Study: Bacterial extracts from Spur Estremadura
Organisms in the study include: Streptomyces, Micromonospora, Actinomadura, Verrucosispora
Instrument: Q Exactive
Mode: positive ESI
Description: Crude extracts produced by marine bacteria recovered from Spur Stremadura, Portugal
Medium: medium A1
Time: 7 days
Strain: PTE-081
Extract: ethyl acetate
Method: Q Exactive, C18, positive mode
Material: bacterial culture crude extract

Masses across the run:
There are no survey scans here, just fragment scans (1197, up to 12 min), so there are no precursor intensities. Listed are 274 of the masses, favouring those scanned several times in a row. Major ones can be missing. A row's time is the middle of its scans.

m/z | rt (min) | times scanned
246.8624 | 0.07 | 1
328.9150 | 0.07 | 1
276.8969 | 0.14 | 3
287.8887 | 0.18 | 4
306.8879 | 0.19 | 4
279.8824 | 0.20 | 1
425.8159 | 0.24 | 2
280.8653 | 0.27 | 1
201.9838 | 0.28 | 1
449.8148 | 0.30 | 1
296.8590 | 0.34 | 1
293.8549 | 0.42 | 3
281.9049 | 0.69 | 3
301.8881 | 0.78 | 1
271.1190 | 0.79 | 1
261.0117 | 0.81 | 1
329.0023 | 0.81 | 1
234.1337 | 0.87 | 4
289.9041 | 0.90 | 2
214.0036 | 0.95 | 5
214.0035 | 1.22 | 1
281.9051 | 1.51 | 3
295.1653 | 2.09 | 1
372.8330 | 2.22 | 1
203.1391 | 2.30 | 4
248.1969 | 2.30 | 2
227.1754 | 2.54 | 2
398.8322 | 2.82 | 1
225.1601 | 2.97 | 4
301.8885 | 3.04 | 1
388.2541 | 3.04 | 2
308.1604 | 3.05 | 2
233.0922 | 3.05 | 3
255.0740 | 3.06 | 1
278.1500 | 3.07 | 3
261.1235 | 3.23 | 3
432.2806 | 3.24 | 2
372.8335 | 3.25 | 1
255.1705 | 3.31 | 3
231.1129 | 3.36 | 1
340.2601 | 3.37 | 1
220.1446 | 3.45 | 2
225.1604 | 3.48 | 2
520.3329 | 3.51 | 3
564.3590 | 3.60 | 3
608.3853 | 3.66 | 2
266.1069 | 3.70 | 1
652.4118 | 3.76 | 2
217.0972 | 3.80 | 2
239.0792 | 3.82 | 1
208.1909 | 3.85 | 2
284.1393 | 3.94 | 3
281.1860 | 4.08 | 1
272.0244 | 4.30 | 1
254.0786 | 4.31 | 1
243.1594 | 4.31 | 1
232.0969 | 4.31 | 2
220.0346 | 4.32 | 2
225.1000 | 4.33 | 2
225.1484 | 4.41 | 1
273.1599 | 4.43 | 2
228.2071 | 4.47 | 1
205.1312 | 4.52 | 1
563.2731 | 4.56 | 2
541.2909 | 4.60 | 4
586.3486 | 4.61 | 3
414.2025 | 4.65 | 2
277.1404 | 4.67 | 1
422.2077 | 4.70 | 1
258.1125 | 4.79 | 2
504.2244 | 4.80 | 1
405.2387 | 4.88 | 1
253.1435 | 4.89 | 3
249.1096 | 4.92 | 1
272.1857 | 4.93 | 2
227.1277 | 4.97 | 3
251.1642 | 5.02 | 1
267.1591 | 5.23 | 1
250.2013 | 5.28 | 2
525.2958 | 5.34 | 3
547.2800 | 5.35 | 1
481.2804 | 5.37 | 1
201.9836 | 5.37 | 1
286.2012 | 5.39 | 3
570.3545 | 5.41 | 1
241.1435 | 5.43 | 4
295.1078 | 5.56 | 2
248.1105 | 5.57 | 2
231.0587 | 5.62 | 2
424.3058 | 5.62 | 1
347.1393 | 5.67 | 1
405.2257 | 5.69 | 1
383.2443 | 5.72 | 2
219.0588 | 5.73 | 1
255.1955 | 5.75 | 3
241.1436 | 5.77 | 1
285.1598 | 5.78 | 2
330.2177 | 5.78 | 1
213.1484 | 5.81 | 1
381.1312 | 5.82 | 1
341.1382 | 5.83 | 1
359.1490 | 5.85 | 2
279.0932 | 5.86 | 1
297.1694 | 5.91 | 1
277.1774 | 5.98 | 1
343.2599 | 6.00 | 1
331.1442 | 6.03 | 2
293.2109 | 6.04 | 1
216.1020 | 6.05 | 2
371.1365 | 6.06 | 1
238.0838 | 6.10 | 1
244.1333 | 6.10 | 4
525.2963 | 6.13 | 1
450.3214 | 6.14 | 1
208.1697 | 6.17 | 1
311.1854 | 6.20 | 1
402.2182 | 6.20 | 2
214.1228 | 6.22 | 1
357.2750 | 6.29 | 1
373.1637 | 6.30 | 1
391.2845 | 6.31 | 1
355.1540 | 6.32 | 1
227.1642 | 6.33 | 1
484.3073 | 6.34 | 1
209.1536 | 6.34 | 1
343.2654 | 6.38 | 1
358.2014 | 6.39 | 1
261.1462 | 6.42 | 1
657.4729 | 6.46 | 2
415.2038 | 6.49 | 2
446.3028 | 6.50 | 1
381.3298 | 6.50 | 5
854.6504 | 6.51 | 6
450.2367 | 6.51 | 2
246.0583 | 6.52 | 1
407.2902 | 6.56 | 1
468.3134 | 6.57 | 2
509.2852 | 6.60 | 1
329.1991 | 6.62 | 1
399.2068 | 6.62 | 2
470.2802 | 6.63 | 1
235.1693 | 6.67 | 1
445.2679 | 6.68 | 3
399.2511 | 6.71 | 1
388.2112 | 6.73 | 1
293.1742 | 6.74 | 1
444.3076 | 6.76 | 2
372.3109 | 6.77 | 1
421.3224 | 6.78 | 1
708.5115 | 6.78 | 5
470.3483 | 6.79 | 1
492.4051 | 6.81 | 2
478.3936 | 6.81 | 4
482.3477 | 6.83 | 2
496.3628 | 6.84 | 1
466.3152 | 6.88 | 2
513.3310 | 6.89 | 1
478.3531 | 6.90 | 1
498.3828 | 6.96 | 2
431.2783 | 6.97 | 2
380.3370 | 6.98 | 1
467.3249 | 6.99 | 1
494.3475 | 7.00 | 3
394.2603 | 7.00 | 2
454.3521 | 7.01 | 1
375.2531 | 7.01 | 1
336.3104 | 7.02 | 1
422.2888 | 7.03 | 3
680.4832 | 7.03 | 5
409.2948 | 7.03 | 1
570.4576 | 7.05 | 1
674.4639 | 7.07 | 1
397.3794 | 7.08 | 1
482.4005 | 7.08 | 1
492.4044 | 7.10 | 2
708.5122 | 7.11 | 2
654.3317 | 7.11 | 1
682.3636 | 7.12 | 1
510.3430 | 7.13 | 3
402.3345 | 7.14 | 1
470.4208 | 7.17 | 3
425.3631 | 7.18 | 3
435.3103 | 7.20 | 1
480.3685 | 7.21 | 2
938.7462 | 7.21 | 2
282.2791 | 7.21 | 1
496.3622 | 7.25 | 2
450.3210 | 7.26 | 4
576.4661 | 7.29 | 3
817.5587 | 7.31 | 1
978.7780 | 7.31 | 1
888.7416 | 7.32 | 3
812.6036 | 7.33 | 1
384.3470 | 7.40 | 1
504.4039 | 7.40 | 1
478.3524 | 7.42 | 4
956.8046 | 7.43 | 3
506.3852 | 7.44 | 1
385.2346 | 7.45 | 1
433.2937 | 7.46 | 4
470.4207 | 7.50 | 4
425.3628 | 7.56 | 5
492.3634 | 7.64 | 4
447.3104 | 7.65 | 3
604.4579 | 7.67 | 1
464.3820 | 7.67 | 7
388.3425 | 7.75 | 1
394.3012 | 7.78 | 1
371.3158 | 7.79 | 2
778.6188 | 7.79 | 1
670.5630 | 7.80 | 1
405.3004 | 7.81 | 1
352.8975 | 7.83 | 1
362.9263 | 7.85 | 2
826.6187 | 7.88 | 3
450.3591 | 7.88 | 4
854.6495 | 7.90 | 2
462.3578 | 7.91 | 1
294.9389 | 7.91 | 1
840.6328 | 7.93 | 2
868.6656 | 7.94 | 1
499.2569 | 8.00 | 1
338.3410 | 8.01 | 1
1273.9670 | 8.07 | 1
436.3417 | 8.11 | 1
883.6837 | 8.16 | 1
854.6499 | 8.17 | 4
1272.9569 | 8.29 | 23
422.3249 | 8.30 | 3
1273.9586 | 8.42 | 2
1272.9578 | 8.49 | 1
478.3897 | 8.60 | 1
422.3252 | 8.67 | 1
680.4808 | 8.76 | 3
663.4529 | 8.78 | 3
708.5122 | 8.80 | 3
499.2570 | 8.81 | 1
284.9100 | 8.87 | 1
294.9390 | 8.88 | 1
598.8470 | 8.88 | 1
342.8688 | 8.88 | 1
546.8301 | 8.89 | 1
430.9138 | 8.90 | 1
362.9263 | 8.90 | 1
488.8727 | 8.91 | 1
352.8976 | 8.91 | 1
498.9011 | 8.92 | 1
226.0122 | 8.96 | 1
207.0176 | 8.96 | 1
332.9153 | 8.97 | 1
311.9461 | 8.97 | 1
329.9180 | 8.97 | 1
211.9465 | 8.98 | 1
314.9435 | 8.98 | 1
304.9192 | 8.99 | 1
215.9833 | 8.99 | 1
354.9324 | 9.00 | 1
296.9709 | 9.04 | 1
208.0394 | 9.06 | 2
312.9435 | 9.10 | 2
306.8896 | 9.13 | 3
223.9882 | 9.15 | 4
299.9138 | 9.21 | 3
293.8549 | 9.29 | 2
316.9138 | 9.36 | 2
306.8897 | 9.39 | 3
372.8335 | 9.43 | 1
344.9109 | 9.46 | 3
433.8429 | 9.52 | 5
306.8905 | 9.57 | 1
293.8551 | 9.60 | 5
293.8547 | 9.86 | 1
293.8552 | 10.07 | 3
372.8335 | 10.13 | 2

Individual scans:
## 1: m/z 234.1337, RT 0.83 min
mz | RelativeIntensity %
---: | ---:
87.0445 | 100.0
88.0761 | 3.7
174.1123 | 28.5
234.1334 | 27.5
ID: Tentatively 2-[2-acetyloxyethyl(2-hydroxyethyl)amino]ethyl acetate, CC(=O)OCCN(CCO)CCOC(C)=O (C10H19NO5, [M+H]+). Class: Carboxylic acids and derivatives.
Annotated peaks:
- m/z 87.0445 C4H7O2+
- m/z 174.1123 C8H16NO3+ (C2H4O2 lost)
- m/z 234.1334 C10H20NO5+ precursor
Possible structures for C10H19NO5 [M+H]+ (probability):
- 2-[2-acetyloxyethyl(2-hydroxyethyl)amino]ethyl acetate, CC(=O)OCCN(CCO)CCOC(C)=O, p=0.64
- other, p=0.36

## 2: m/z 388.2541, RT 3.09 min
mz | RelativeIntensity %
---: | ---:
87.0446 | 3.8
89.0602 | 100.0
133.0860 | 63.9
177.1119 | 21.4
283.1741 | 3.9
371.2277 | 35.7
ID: [M+NH4]+ of C16H34O9: Octaethylene glycol, OCCOCCOCCOCCOCCOCCOCCOCCO. Class: Organooxygen compounds.
Annotated peaks:
- m/z 89.0602 C4H9O2+
- m/z 133.0860 C6H13O3+
- m/z 177.1119 C8H17O4+
- m/z 371.2277 C16H35O9+ (NH3 lost)
Possible structures for C16H34O9 [M+NH4]+ (probability):
- Octaethylene glycol, OCCOCCOCCOCCOCCOCCOCCOCCO, p=0.91
- other, p=0.09

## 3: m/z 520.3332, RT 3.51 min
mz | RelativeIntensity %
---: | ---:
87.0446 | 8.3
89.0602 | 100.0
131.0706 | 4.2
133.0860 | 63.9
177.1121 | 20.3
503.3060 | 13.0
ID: [M+NH4]+, C22H46O12, C(COCCO)OCCOCCOCCOCCOCCOCCOCCOCCOCCO, undecaethylene glycol [level 2].
Annotated peaks:
- m/z 87.0446 C4H7O2+
- m/z 89.0602 C4H9O2+
- m/z 131.0706 C6H11O3+
- m/z 133.0860 C6H13O3+
- m/z 177.1121 C8H17O4+
- m/z 503.3060 C22H47O12+ (NH3 lost)

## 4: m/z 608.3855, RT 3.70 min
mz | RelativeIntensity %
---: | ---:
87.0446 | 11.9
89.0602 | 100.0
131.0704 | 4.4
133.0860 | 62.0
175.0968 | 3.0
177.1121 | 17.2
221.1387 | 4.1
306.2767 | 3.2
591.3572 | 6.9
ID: [M+NH4]+ of C26H54O14. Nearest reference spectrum HO-PEG13-OH, OCCOCCOCCOCCOCCOCCOCCOCCOCCOCCOCCOCCOCCO; the fit is partial, so an isomer is as likely.
Annotated peaks:
- m/z 87.0446 C4H7O2+
- m/z 89.0602 C4H9O2+
- m/z 133.0860 C6H13O3+
- m/z 177.1121 C8H17O4+
- m/z 221.1387 C10H21O5+

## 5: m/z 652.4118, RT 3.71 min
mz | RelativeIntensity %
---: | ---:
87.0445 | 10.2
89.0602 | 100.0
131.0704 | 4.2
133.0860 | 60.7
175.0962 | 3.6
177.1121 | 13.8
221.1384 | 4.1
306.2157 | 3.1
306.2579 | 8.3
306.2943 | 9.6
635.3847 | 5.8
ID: Level 3: C28H58O15 | [M+NH4]+ | HO-PEG14-OH or isomer | OCCOCCOCCOCCOCCOCCOCCOCCOCCOCCOCCOCCOCCOCCO.
Annotated peaks:
- m/z 87.0445 C4H7O2+
- m/z 89.0602 C4H9O2+
- m/z 131.0704 C6H11O3+
- m/z 133.0860 C6H13O3+
- m/z 175.0962 C8H15O4+
- m/z 177.1121 C8H17O4+
- m/z 221.1384 C10H21O5+

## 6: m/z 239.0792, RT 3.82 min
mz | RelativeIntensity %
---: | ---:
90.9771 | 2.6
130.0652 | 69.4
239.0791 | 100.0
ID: Tentatively N-Acetyl-beta-oxotryptamine, CC(=O)NCC(=O)c1c[nH]c2ccccc12 (C12H12N2O2, [M+Na]+). Another ion of the same compound would help confirm this.
Annotated peaks:
- m/z 130.0652 C9H8N+
- m/z 239.0791 C12H12N2NaO2+ precursor

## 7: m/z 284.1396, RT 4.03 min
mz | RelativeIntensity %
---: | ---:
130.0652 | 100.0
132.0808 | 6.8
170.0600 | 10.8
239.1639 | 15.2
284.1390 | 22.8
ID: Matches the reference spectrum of cyclo(L-Trp-L-Pro). Formula C16H17N3O2, ion [M+H]+, structure O=C1NC(Cc2c[nH]c3ccccc23)C(=O)N2CCCC12. Isomers are not excluded. (Carboxylic acids and derivatives).
Annotated peaks:
- m/z 130.0652 C9H8N+ indolylmethyl (quinolinium)
- m/z 132.0808 C9H10N+
- m/z 170.0600 C11H8NO+
- m/z 284.1390 C16H18N3O2+ precursor

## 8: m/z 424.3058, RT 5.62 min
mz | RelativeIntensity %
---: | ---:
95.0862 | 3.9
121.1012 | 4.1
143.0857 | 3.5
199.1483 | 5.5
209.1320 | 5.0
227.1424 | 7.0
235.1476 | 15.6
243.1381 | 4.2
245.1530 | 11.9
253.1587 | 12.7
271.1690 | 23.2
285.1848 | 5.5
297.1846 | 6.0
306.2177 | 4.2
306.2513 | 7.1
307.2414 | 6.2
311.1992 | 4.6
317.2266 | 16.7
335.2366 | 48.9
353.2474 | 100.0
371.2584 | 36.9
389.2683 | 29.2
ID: Tentatively 7-Ketodeoxycholic acid, CC(CCC(=O)O)C1CCC2C3C(=O)CC4CC(O)CCC4(C)C3CC(O)C12C (C24H38O5, [M+NH4]+). Class: Steroids and steroid derivatives.
Annotated peaks:
- m/z 121.1012 C9H13+
- m/z 199.1483 C15H19+
- m/z 209.1320 C16H17+
- m/z 227.1424 C16H19O+
- m/z 307.2414 C23H31+
- m/z 335.2366 C24H31O+
- m/z 353.2474 C24H33O2+
- m/z 371.2584 C24H35O3+ (2 H2O + NH3 lost)
- m/z 389.2683 C24H37O4+ (H2O + NH3 lost)
Possible structures for C24H38O5 [M+NH4]+ (probability):
- 7-Ketodeoxycholic acid, CC(CCC(=O)O)C1CCC2C3C(=O)CC4CC(O)CCC4(C)C3CC(O)C12C, p=0.65
- other, p=0.35

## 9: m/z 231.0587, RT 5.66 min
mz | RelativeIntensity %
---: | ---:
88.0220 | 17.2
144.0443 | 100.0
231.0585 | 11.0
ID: Tentatively 3-(4,5-dihydro-1,3-thiazole-2-carbonyl)-1H-indole, O=C(C1=NCCS1)c1c[nH]c2ccccc12 (C12H10N2OS, [M+H]+). Class: Indoles and derivatives.
Annotated peaks:
- m/z 88.0220 C3H6NS+
- m/z 144.0443 C9H6NO+ (C3H5NS lost)
- m/z 231.0585 C12H11N2OS+ precursor
Possible structures for C12H10N2OS [M+H]+ (probability):
- 3-(4,5-dihydro-1,3-thiazole-2-carbonyl)-1H-indole, O=C(C1=NCCS1)c1c[nH]c2ccccc12, p=0.56
- other, p=0.44

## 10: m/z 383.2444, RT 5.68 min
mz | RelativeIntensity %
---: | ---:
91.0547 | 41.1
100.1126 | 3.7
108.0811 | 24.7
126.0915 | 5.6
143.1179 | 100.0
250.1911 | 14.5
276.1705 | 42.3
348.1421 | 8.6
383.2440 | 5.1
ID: Likely 1-benzyl-3-[6-(benzylcarbamoylamino)hexyl]urea, O=C(NCCCCCCNC(=O)NCc1ccccc1)NCc1ccccc1 (C22H30N4O2, [M+H]+). Class: Benzene and substituted derivatives.
Annotated peaks:
- m/z 91.0547 C7H7+ benzyl/tropylium
- m/z 108.0811 C7H10N+
- m/z 126.0915 C7H12NO+
- m/z 143.1179 C7H15N2O+
- m/z 250.1911 C14H24N3O+
- m/z 276.1705 C15H22N3O2+
- m/z 383.2440 C22H31N4O2+ precursor
Possible structures for C22H30N4O2 [M+H]+ (probability):
- 1-benzyl-3-[6-(benzylcarbamoylamino)hexyl]urea, O=C(NCCCCCCNC(=O)NCc1ccccc1)NCc1ccccc1, p=0.74
- other, p=0.26

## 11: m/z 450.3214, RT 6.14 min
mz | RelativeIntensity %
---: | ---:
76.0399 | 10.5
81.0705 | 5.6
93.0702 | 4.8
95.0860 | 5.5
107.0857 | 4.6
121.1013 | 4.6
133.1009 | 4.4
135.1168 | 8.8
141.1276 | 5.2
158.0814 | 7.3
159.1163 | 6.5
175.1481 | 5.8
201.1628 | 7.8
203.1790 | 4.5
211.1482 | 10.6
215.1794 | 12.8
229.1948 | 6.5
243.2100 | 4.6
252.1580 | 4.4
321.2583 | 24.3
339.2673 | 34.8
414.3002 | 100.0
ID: Glycoursodeoxycholic acid, CC(CCC(=O)NCC(=O)O)C1CCC2C3C(O)CC4CC(O)CCC4(C)C3CCC12C or a close isomer (C26H43NO5, [M+H]+). Class: Steroids and steroid derivatives.
Annotated peaks:
- m/z 76.0399 C2H6NO2+
- m/z 81.0705 C6H9+
- m/z 93.0702 C7H9+
- m/z 95.0860 C7H11+
- m/z 107.0857 C8H11+
- m/z 121.1013 C9H13+
- m/z 133.1009 C10H13+
- m/z 135.1168 C10H15+
- m/z 141.1276 C9H17O+
- m/z 158.0814 C7H12NO3+
- m/z 159.1163 C12H15+
- m/z 175.1481 C13H19+
- m/z 203.1790 C15H23+
- m/z 211.1482 C16H19+
- m/z 215.1794 C16H23+
- m/z 229.1948 C17H25+
- m/z 243.2100 C18H27+
- m/z 321.2583 C24H33+
- m/z 339.2673 C24H35O+
- m/z 414.3002 C26H40NO3+ (2 H2O lost)

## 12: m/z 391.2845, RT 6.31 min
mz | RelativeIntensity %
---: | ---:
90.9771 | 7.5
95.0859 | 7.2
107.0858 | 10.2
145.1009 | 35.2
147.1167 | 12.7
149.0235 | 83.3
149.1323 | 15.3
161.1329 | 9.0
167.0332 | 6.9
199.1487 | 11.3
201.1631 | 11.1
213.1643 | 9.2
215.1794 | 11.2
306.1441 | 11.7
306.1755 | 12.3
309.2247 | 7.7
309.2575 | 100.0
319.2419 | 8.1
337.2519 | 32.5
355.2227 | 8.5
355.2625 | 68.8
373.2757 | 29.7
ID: [M+H]+, C24H38O4, C12CC(=O)C3(C)C(C(C)CCC(=O)O)CCC3C1CCC1CC(O)CCC12C, 12-Ketolithocholic acid [level 2].
Annotated peaks:
- m/z 95.0859 C7H11+
- m/z 107.0858 C8H11+
- m/z 145.1009 C11H13+
- m/z 147.1167 C11H15+
- m/z 149.0235 C8H5O3+
- m/z 149.1323 C11H17+
- m/z 161.1329 C12H17+
- m/z 199.1487 C15H19+
- m/z 213.1643 C16H21+
- m/z 215.1794 C16H23+
- m/z 309.2575 C23H33+
- m/z 319.2419 C24H31+
- m/z 337.2519 C24H33O+ (3 H2O lost)
- m/z 355.2625 C24H35O2+ (2 H2O lost)
- m/z 373.2757 C24H37O3+ (H2O lost)

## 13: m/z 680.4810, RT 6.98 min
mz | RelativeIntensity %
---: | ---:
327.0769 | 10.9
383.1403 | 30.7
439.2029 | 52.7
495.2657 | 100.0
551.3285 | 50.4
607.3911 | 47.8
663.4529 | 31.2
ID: Likely Tris(2,4-di-tert-butylphenyl)phosphate, CC(C)(C)c1ccc(OP(=O)(Oc2ccc(C(C)(C)C)cc2C(C)(C)C)Oc2ccc(C(C)(C)C)cc2C(C)(C)C)c(C(C)(C)C)c1 (C42H63O4P, [M+NH4]+). Class: Organic phosphoric acids and derivatives.
Annotated peaks:
- m/z 383.1403 C22H24O4P+
- m/z 439.2029 C26H32O4P+
- m/z 495.2657 C30H40O4P+
- m/z 551.3285 C34H48O4P+
- m/z 607.3911 C38H56O4P+ (C4H11N lost)
- m/z 663.4529 C42H64O4P+ (NH3 lost)
Possible structures for C42H63O4P [M+NH4]+ (probability):
- Tris(2,4-di-tert-butylphenyl)phosphate, CC(C)(C)c1ccc(OP(=O)(Oc2ccc(C(C)(C)C)cc2C(C)(C)C)Oc2ccc(C(C)(C)C)cc2C(C)(C)C)c(C(C)(C)C)c1, p=0.75
- other, p=0.25

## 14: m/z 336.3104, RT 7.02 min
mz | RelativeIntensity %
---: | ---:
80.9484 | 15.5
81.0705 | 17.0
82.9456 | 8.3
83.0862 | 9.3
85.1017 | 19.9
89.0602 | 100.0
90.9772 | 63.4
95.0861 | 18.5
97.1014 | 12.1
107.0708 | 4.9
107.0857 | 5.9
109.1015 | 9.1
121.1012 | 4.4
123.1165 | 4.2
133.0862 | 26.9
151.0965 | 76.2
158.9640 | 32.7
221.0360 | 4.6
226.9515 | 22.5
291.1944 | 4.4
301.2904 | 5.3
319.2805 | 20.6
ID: Tentatively Triethylene Glycol Monododecyl Ether, CCCCCCCCCCCCOCCOCCOCCO or a related isomer (C18H38O4, [M+NH4]+). Class: Organooxygen compounds.
Annotated peaks:
- m/z 81.0705 C6H9+
- m/z 83.0862 C6H11+
- m/z 85.1017 C6H13+
- m/z 95.0861 C7H11+
- m/z 97.1014 C7H13+
- m/z 107.0708 C4H11O3+
- m/z 107.0857 C8H11+
- m/z 109.1015 C8H13+
- m/z 121.1012 C9H13+
- m/z 123.1165 C9H15+
- m/z 151.0965 C6H15O4+

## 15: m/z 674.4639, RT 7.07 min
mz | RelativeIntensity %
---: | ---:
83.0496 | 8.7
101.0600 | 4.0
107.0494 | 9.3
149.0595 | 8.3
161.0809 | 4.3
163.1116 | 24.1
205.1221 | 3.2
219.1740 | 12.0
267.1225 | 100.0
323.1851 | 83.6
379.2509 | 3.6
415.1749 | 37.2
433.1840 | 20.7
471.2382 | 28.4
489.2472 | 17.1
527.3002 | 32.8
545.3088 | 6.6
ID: Likely CC(C)(C)c1cc(CCC(=O)OCC(CO)(CO)COC(=O)CCc2cc(C(C)(C)C)c(O)c(C(C)(C)C)c2)cc(C(C)(C)C)c1O (C39H60O8, [M+NH4]+).
Annotated peaks:
- m/z 83.0496 C5H7O+
- m/z 101.0600 C5H9O2+
- m/z 107.0494 C7H7O+ hydroxybenzyl
- m/z 149.0595 C9H9O2+
- m/z 161.0809 C7H13O4+
- m/z 163.1116 C11H15O+
- m/z 219.1740 C15H23O+
- m/z 267.1225 C14H19O5+
- m/z 323.1851 C18H27O5+
- m/z 489.2472 C27H37O8+
Possible structures for C39H60O8 [M+NH4]+ (probability):
- CC(C)(C)c1cc(CCC(=O)OCC(CO)(CO)COC(=O)CCc2cc(C(C)(C)C)c(O)c(C(C)(C)C)c2)cc(C(C)(C)C)c1O, p=0.77
- other, p=0.23

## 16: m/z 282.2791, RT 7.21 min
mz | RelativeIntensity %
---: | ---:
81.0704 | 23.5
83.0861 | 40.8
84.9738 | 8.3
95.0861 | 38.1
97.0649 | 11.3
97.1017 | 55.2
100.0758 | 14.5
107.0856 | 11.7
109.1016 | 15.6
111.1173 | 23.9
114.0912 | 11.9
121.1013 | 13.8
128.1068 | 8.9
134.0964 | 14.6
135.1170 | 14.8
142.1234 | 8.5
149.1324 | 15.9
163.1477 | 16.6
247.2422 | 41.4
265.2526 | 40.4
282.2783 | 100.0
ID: A weak lead: FA 18:1 amide, C18H35NO, [M+H]+.
Annotated peaks:
- m/z 81.0704 C6H9+
- m/z 83.0861 C6H11+
- m/z 95.0861 C7H11+
- m/z 97.0649 C6H9O+
- m/z 97.1017 C7H13+
- m/z 100.0758 C5H10NO+
- m/z 107.0856 C8H11+
- m/z 109.1016 C8H13+
- m/z 111.1173 C8H15+
- m/z 114.0912 C6H12NO+
- m/z 121.1013 C9H13+
- m/z 128.1068 C7H14NO+
- m/z 135.1170 C10H15+
- m/z 142.1234 C8H16NO+
- m/z 149.1324 C11H17+
- m/z 247.2422 C18H31+ (H2O + NH3 lost)
- m/z 265.2526 C18H33O+ (NH3 lost)
- m/z 282.2783 C18H36NO+ precursor

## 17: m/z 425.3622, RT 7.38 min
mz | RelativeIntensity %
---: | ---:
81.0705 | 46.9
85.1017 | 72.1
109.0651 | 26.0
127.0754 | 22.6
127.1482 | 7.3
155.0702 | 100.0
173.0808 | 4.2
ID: Likely DINCH, CC(C)CCCCCCOC(=O)C1CCCCC1C(=O)OCCCCCCC(C)C (C26H48O4, [M+H]+). Class: Fatty Acyls.
Annotated peaks:
- m/z 81.0705 C6H9+
- m/z 85.1017 C6H13+
- m/z 109.0651 C7H9O+
- m/z 127.0754 C7H11O2+
- m/z 127.1482 C9H19+
- m/z 155.0702 C8H11O3+
- m/z 173.0808 C8H13O4+
Possible structures for C26H48O4 [M+H]+ (probability):
- DINCH, CC(C)CCCCCCOC(=O)C1CCCCC1C(=O)OCCCCCCC(C)C, p=0.82
- dinonyl cyclohexane-1,2-dicarboxylate, CCCCCCCCCOC(=O)C1CCCCC1C(=O)OCCCCCCCCC, p=0.04
- other, p=0.14

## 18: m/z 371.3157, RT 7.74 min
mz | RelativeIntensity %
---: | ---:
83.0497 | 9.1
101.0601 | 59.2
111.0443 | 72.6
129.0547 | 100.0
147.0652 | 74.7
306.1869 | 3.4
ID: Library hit: Di(2-ethylhexyl) adipate; C22H42O4; [M+H]+; C(=O)(CCCCC(=O)OCC(CC)CCCC)OCC(CC)CCCC.
Annotated peaks:
- m/z 83.0497 C5H7O+
- m/z 101.0601 C5H9O2+
- m/z 111.0443 C6H7O2+
- m/z 129.0547 C6H9O3+
- m/z 147.0652 C6H11O4+

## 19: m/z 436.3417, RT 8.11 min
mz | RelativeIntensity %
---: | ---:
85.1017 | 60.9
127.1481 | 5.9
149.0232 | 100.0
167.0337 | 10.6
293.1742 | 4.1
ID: Likely Diisononyl phthalate, CC(C)CCCCCCOC(=O)c1ccccc1C(=O)OCCCCCCC(C)C or a close isomer (C26H42O4, [M+NH4]+). Class: Benzene and substituted derivatives.
Annotated peaks:
- m/z 85.1017 C6H13+
- m/z 127.1481 C9H19+
- m/z 149.0232 C8H5O3+
- m/z 167.0337 C8H7O4+
- m/z 293.1742 C17H25O4+

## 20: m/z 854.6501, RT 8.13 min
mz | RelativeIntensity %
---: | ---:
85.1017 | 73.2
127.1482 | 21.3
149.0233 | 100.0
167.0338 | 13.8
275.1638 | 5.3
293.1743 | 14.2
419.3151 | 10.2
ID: Appears at about the same time as scan 19, and together they fit one molecule, C26H42O4, as [M+NH4]+ there and [2M+NH4]+ here. Tentatively Diisononyl phthalate, CC(C)CCCCCCOC(=O)c1ccccc1C(=O)OCCCCCCC(C)C or a related isomer (C26H42O4, [2M+NH4]+). Class: Benzene and substituted derivatives. Another ion of the same compound would help confirm this.
Annotated peaks:
- m/z 85.1017 C6H13+
- m/z 127.1482 C9H19+
- m/z 149.0233 C8H5O3+
- m/z 167.0338 C8H7O4+
- m/z 275.1638 C17H23O3+
- m/z 293.1743 C17H25O4+
- m/z 419.3151 C26H43O4+

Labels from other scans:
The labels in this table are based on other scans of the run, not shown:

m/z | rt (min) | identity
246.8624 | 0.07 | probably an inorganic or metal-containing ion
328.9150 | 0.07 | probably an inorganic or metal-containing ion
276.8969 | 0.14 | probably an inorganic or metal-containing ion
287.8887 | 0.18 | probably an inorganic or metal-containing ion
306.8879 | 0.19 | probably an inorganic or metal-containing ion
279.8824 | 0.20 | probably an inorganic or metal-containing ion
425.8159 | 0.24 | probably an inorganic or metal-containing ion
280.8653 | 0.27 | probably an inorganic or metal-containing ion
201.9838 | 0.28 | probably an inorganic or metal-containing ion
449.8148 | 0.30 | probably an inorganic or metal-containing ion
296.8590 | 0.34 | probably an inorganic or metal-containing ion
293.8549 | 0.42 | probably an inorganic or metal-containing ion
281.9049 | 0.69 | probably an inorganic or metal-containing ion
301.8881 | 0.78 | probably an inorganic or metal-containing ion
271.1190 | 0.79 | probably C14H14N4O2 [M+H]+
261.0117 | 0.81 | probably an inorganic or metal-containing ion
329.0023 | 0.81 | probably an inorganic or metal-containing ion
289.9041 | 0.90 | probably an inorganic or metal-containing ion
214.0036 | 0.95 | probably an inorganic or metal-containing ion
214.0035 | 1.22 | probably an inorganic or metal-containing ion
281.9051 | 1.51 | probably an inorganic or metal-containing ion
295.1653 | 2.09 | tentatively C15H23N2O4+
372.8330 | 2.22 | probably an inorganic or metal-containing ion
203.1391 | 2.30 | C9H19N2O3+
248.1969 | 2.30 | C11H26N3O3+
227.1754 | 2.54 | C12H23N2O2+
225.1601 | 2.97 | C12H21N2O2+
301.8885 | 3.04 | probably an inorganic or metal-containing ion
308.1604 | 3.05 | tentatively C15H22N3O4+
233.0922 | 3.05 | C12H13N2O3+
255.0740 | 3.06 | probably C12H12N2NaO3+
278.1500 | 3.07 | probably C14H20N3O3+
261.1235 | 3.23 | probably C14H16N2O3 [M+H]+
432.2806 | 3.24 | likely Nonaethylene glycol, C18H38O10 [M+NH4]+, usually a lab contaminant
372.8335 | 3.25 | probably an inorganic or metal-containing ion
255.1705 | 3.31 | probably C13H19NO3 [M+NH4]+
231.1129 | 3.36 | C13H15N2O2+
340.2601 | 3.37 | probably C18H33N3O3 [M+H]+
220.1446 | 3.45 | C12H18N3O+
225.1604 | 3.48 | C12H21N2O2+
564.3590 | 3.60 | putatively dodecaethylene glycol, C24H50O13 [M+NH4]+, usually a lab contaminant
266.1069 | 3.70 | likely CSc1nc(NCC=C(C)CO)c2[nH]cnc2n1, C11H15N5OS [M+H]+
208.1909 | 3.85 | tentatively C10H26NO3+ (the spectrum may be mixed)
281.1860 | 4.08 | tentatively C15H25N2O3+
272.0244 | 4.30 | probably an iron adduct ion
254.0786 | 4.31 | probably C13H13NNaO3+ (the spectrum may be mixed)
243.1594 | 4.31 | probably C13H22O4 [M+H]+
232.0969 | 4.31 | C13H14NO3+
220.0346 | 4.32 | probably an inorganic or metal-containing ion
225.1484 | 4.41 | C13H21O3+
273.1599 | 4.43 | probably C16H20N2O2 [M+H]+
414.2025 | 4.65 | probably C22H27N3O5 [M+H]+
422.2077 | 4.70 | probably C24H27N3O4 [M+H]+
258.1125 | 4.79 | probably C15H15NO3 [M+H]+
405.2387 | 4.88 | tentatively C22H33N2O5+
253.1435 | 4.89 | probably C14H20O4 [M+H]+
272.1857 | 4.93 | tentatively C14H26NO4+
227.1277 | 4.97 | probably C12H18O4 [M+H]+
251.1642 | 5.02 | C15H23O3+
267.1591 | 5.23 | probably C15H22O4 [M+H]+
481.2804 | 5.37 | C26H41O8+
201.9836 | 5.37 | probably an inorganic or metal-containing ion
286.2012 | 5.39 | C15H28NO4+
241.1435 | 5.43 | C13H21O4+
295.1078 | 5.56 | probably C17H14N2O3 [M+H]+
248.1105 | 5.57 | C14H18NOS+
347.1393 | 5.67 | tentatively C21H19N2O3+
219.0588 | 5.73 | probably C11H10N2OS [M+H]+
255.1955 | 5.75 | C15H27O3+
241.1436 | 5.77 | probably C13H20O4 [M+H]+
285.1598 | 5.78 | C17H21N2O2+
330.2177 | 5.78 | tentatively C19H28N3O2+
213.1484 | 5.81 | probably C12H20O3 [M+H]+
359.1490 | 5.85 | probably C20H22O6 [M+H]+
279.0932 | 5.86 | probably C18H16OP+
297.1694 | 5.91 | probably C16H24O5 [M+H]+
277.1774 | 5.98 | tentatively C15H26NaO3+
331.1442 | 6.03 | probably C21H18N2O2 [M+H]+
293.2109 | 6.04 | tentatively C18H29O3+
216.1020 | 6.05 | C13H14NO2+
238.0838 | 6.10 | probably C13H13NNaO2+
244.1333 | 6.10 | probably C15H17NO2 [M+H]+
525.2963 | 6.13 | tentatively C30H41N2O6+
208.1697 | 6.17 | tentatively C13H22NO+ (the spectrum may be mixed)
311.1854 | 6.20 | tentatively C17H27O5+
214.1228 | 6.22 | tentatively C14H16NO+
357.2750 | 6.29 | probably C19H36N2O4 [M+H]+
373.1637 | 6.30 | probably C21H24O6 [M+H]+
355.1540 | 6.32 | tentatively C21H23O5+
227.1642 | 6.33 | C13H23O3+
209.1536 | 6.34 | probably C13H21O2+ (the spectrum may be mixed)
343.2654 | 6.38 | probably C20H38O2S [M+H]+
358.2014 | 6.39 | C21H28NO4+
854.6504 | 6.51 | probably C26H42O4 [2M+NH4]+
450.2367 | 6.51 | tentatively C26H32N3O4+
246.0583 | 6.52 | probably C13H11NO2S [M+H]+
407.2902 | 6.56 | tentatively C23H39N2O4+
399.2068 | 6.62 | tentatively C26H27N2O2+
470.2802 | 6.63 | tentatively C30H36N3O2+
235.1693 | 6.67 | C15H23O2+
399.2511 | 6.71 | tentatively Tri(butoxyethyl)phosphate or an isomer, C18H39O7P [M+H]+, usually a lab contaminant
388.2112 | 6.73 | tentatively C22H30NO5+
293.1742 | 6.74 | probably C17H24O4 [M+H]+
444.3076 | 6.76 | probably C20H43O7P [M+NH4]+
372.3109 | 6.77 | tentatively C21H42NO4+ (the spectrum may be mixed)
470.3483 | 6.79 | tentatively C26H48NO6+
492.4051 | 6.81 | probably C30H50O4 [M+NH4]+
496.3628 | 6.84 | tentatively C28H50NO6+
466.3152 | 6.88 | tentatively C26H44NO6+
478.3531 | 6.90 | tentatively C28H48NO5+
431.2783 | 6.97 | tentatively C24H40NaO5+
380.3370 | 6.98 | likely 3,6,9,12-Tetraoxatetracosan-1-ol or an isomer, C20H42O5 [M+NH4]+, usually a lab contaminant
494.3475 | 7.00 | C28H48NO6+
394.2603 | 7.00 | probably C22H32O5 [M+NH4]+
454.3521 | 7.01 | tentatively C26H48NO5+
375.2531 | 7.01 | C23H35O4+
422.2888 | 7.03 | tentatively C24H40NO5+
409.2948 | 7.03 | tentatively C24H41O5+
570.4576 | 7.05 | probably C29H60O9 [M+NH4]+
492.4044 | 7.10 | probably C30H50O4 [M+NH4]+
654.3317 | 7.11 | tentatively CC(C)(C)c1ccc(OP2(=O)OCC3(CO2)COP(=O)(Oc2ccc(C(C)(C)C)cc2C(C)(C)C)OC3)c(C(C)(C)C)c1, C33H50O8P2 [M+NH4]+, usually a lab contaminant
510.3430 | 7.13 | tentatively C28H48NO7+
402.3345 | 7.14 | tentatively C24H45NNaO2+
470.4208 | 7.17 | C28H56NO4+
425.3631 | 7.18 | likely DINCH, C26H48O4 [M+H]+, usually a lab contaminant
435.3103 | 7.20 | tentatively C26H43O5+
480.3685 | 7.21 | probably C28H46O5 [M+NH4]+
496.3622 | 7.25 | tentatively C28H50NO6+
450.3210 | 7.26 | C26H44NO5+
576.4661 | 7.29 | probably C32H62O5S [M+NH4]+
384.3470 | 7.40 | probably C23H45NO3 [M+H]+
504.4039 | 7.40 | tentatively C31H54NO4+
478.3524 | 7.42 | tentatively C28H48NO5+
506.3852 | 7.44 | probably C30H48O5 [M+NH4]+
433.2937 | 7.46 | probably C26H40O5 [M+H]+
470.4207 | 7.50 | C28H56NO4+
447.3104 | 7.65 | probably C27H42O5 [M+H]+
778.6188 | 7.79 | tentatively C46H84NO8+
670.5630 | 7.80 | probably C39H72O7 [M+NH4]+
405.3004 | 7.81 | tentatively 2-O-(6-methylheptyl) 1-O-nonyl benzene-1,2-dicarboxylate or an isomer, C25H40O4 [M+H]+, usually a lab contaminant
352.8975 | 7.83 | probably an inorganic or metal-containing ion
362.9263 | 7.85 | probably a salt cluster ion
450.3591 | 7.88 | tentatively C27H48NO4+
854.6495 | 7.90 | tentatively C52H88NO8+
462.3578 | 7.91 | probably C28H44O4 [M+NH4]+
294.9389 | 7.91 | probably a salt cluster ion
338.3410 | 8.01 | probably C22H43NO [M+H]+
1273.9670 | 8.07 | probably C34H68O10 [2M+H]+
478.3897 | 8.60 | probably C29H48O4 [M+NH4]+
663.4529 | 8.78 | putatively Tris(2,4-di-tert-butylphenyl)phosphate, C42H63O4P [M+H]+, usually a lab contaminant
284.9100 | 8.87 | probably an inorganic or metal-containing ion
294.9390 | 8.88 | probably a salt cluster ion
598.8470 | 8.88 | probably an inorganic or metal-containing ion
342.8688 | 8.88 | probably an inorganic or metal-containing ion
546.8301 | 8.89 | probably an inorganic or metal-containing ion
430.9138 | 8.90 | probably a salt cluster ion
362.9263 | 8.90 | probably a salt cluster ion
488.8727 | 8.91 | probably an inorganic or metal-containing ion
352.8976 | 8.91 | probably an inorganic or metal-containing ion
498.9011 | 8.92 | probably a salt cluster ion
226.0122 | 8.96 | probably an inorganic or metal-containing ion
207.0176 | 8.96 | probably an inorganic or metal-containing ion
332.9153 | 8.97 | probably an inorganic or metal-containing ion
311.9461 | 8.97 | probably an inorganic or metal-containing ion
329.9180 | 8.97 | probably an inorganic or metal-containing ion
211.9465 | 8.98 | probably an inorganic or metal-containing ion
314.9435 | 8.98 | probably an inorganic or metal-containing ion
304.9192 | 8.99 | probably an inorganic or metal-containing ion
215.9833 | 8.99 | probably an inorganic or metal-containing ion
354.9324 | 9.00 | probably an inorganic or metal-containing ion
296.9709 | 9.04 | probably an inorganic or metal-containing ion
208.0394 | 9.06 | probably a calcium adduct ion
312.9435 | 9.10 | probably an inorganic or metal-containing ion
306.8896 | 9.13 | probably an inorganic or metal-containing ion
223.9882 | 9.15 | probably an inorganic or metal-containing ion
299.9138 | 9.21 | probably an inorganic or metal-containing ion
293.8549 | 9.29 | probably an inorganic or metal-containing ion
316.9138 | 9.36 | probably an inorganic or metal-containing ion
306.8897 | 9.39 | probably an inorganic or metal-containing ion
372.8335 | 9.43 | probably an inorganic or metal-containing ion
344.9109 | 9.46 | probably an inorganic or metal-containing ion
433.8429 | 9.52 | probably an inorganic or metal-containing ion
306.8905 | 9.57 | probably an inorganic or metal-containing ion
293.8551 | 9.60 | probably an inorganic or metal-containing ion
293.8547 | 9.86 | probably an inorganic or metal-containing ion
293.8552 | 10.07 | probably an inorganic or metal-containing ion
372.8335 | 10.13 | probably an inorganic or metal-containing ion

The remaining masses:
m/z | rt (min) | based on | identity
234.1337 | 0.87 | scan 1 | tentatively 2-[2-acetyloxyethyl(2-hydroxyethyl)amino]ethyl acetate, C10H19NO5 [M+H]+
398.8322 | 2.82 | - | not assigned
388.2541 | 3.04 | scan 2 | Octaethylene glycol, C16H34O9 [M+NH4]+, usually a lab contaminant
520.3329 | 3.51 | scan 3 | putatively undecaethylene glycol, C22H46O12 [M+NH4]+, usually a lab contaminant
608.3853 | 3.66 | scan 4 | tentatively HO-PEG13-OH or an isomer, C26H54O14 [M+NH4]+, usually a lab contaminant
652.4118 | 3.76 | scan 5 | tentatively HO-PEG14-OH or an isomer, C28H58O15 [M+NH4]+, usually a lab contaminant
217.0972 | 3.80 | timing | probably [M+H]+ of the molecule that gives 239.0792 (tentatively N-Acetyl-beta-oxotryptamine)
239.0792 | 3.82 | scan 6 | tentatively N-Acetyl-beta-oxotryptamine, C12H12N2O2 [M+Na]+
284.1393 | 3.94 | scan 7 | putatively cyclo(L-Trp-L-Pro), C16H17N3O2 [M+H]+
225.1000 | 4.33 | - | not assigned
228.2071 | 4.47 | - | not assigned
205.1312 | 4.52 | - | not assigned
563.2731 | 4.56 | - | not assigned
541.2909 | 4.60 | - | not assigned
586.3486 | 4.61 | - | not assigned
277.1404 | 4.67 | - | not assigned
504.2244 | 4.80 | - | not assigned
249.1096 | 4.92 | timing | probably [M+Na]+ of the molecule that gives 227.1277 (C12H18O4)
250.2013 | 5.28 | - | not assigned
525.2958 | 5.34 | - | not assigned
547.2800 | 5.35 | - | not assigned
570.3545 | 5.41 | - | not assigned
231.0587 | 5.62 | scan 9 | tentatively 3-(4,5-dihydro-1,3-thiazole-2-carbonyl)-1H-indole, C12H10N2OS [M+H]+
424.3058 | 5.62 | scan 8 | tentatively 7-Ketodeoxycholic acid, C24H38O5 [M+NH4]+
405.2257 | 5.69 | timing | probably [M+Na]+ of the molecule that gives 383.2443 (C22H30N4O2), usually a lab contaminant
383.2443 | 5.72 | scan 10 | likely 1-benzyl-3-[6-(benzylcarbamoylamino)hexyl]urea, C22H30N4O2 [M+H]+, usually a lab contaminant
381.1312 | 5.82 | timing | probably [M+Na]+ of the molecule that gives 359.1490 (C20H22O6)
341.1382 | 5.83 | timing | probably [M+H-H2O]+ of the molecule that gives 359.1490 (C20H22O6)
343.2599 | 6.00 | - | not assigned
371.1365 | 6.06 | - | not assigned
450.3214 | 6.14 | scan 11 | Glycoursodeoxycholic acid or an isomer, C26H43NO5 [M+H]+
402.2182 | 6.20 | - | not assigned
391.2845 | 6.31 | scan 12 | putatively 12-Ketolithocholic acid, C24H38O4 [M+H]+
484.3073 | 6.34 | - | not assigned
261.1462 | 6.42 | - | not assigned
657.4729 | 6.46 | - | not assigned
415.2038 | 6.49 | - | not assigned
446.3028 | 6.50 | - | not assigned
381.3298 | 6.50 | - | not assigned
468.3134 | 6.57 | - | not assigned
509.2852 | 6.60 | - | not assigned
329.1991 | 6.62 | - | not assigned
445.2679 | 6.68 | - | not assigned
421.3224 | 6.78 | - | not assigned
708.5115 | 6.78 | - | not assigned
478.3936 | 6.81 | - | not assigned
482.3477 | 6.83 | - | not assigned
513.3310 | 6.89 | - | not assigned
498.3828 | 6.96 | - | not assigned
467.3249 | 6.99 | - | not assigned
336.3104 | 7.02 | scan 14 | tentatively Triethylene Glycol Monododecyl Ether or an isomer, C18H38O4 [M+NH4]+, usually a lab contaminant
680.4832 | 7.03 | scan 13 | likely Tris(2,4-di-tert-butylphenyl)phosphate, C42H63O4P [M+NH4]+, usually a lab contaminant
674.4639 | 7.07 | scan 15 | likely CC(C)(C)c1cc(CCC(=O)OCC(CO)(CO)COC(=O)CCc2cc(C(C)(C)C)c(O)c(C(C)(C)C)c2)cc(C(C)(C)C)c1O, C39H60O8 [M+NH4]+, usually a lab contaminant
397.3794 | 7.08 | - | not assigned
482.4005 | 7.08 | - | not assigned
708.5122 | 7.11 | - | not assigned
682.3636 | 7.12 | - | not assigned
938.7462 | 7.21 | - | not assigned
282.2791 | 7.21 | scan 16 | tentatively FA 18:1 amide, C18H35NO [M+H]+, usually a lab contaminant
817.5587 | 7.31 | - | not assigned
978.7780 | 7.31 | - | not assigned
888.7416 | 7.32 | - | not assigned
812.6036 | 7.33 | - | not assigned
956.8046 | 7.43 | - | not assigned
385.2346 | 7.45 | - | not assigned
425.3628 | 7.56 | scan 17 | likely DINCH, C26H48O4 [M+H]+, usually a lab contaminant
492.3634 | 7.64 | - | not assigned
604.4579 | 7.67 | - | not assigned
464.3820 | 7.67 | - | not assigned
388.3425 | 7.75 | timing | probably [M+NH4]+ of the molecule that gives 371.3158 (putatively Di(2-ethylhexyl) adipate), usually a lab contaminant
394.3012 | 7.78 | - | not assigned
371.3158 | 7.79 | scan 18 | putatively Di(2-ethylhexyl) adipate, C22H42O4 [M+H]+, usually a lab contaminant
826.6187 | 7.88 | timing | probably [2M+NH4]+ of the molecule that gives 405.3004 (C25H40O4), usually a lab contaminant
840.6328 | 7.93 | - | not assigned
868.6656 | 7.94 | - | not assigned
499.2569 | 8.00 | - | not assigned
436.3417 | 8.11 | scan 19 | likely Diisononyl phthalate or an isomer, C26H42O4 [M+NH4]+, usually a lab contaminant
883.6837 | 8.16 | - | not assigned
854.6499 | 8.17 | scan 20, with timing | probably [2M+NH4]+ of the molecule that gives 436.3417 (likely Diisononyl phthalate or an isomer), usually a lab contaminant
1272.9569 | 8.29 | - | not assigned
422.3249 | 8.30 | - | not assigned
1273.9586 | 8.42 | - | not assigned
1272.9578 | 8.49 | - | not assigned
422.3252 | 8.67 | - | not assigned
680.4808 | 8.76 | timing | probably [M+NH4]+ of the molecule that gives 663.4529 (putatively Tris(2,4-di-tert-butylphenyl)phosphate), usually a lab contaminant
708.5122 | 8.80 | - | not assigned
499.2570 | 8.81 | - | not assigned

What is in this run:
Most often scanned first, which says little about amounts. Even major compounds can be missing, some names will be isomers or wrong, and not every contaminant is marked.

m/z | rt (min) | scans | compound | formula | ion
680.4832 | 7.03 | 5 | likely Tris(2,4-di-tert-butylphenyl)phosphate, usually a lab contaminant | C42H63O4P | [M+NH4]+
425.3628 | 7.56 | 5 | likely DINCH, usually a lab contaminant | C26H48O4 | [M+H]+
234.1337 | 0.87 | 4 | tentatively 2-[2-acetyloxyethyl(2-hydroxyethyl)amino]ethyl acetate | C10H19NO5 | [M+H]+
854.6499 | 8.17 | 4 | likely Diisononyl phthalate or an isomer, usually a lab contaminant | C26H42O4 | probably [2M+NH4]+
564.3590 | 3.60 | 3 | putatively dodecaethylene glycol, usually a lab contaminant | C24H50O13 | [M+NH4]+
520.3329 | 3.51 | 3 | putatively undecaethylene glycol, usually a lab contaminant | C22H46O12 | [M+NH4]+
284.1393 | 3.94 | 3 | putatively cyclo(L-Trp-L-Pro) | C16H17N3O2 | [M+H]+
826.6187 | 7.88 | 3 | tentatively 2-O-(6-methylheptyl) 1-O-nonyl benzene-1,2-dicarboxylate or an isomer, usually a lab contaminant | C25H40O4 | probably [2M+NH4]+
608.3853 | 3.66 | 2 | tentatively HO-PEG13-OH or an isomer, usually a lab contaminant | C26H54O14 | [M+NH4]+
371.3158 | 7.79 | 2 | putatively Di(2-ethylhexyl) adipate, usually a lab contaminant | C22H42O4 | [M+H]+
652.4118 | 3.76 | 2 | tentatively HO-PEG14-OH or an isomer, usually a lab contaminant | C28H58O15 | [M+NH4]+
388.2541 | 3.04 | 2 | Octaethylene glycol, usually a lab contaminant | C16H34O9 | [M+NH4]+
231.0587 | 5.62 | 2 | tentatively 3-(4,5-dihydro-1,3-thiazole-2-carbonyl)-1H-indole | C12H10N2OS | [M+H]+
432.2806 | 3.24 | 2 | likely Nonaethylene glycol, usually a lab contaminant | C18H38O10 | [M+NH4]+
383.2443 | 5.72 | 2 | likely 1-benzyl-3-[6-(benzylcarbamoylamino)hexyl]urea, usually a lab contaminant | C22H30N4O2 | [M+H]+
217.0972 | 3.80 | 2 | tentatively N-Acetyl-beta-oxotryptamine | C12H12N2O2 | probably [M+H]+
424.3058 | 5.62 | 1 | tentatively 7-Ketodeoxycholic acid | C24H38O5 | [M+NH4]+
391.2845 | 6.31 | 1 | putatively 12-Ketolithocholic acid | C24H38O4 | [M+H]+
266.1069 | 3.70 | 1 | likely CSc1nc(NCC=C(C)CO)c2[nH]cnc2n1 | C11H15N5OS | [M+H]+
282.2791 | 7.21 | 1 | tentatively FA 18:1 amide, usually a lab contaminant | C18H35NO | [M+H]+
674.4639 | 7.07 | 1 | likely CC(C)(C)c1cc(CCC(=O)OCC(CO)(CO)COC(=O)CCc2cc(C(C)(C)C)c(O)c(C(C)(C)C)c2)cc(C(C)(C)C)c1O, usually a lab contaminant | C39H60O8 | [M+NH4]+
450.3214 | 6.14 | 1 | Glycoursodeoxycholic acid or an isomer | C26H43NO5 | [M+H]+
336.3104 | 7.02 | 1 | tentatively Triethylene Glycol Monododecyl Ether or an isomer, usually a lab contaminant | C18H38O4 | [M+NH4]+
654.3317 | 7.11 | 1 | tentatively CC(C)(C)c1ccc(OP2(=O)OCC3(CO2)COP(=O)(Oc2ccc(C(C)(C)C)cc2C(C)(C)C)OC3)c(C(C)(C)C)c1, usually a lab contaminant | C33H50O8P2 | [M+NH4]+
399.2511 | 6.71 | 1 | tentatively Tri(butoxyethyl)phosphate or an isomer, usually a lab contaminant | C18H39O7P | [M+H]+
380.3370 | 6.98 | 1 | likely 3,6,9,12-Tetraoxatetracosan-1-ol or an isomer, usually a lab contaminant | C20H42O5 | [M+NH4]+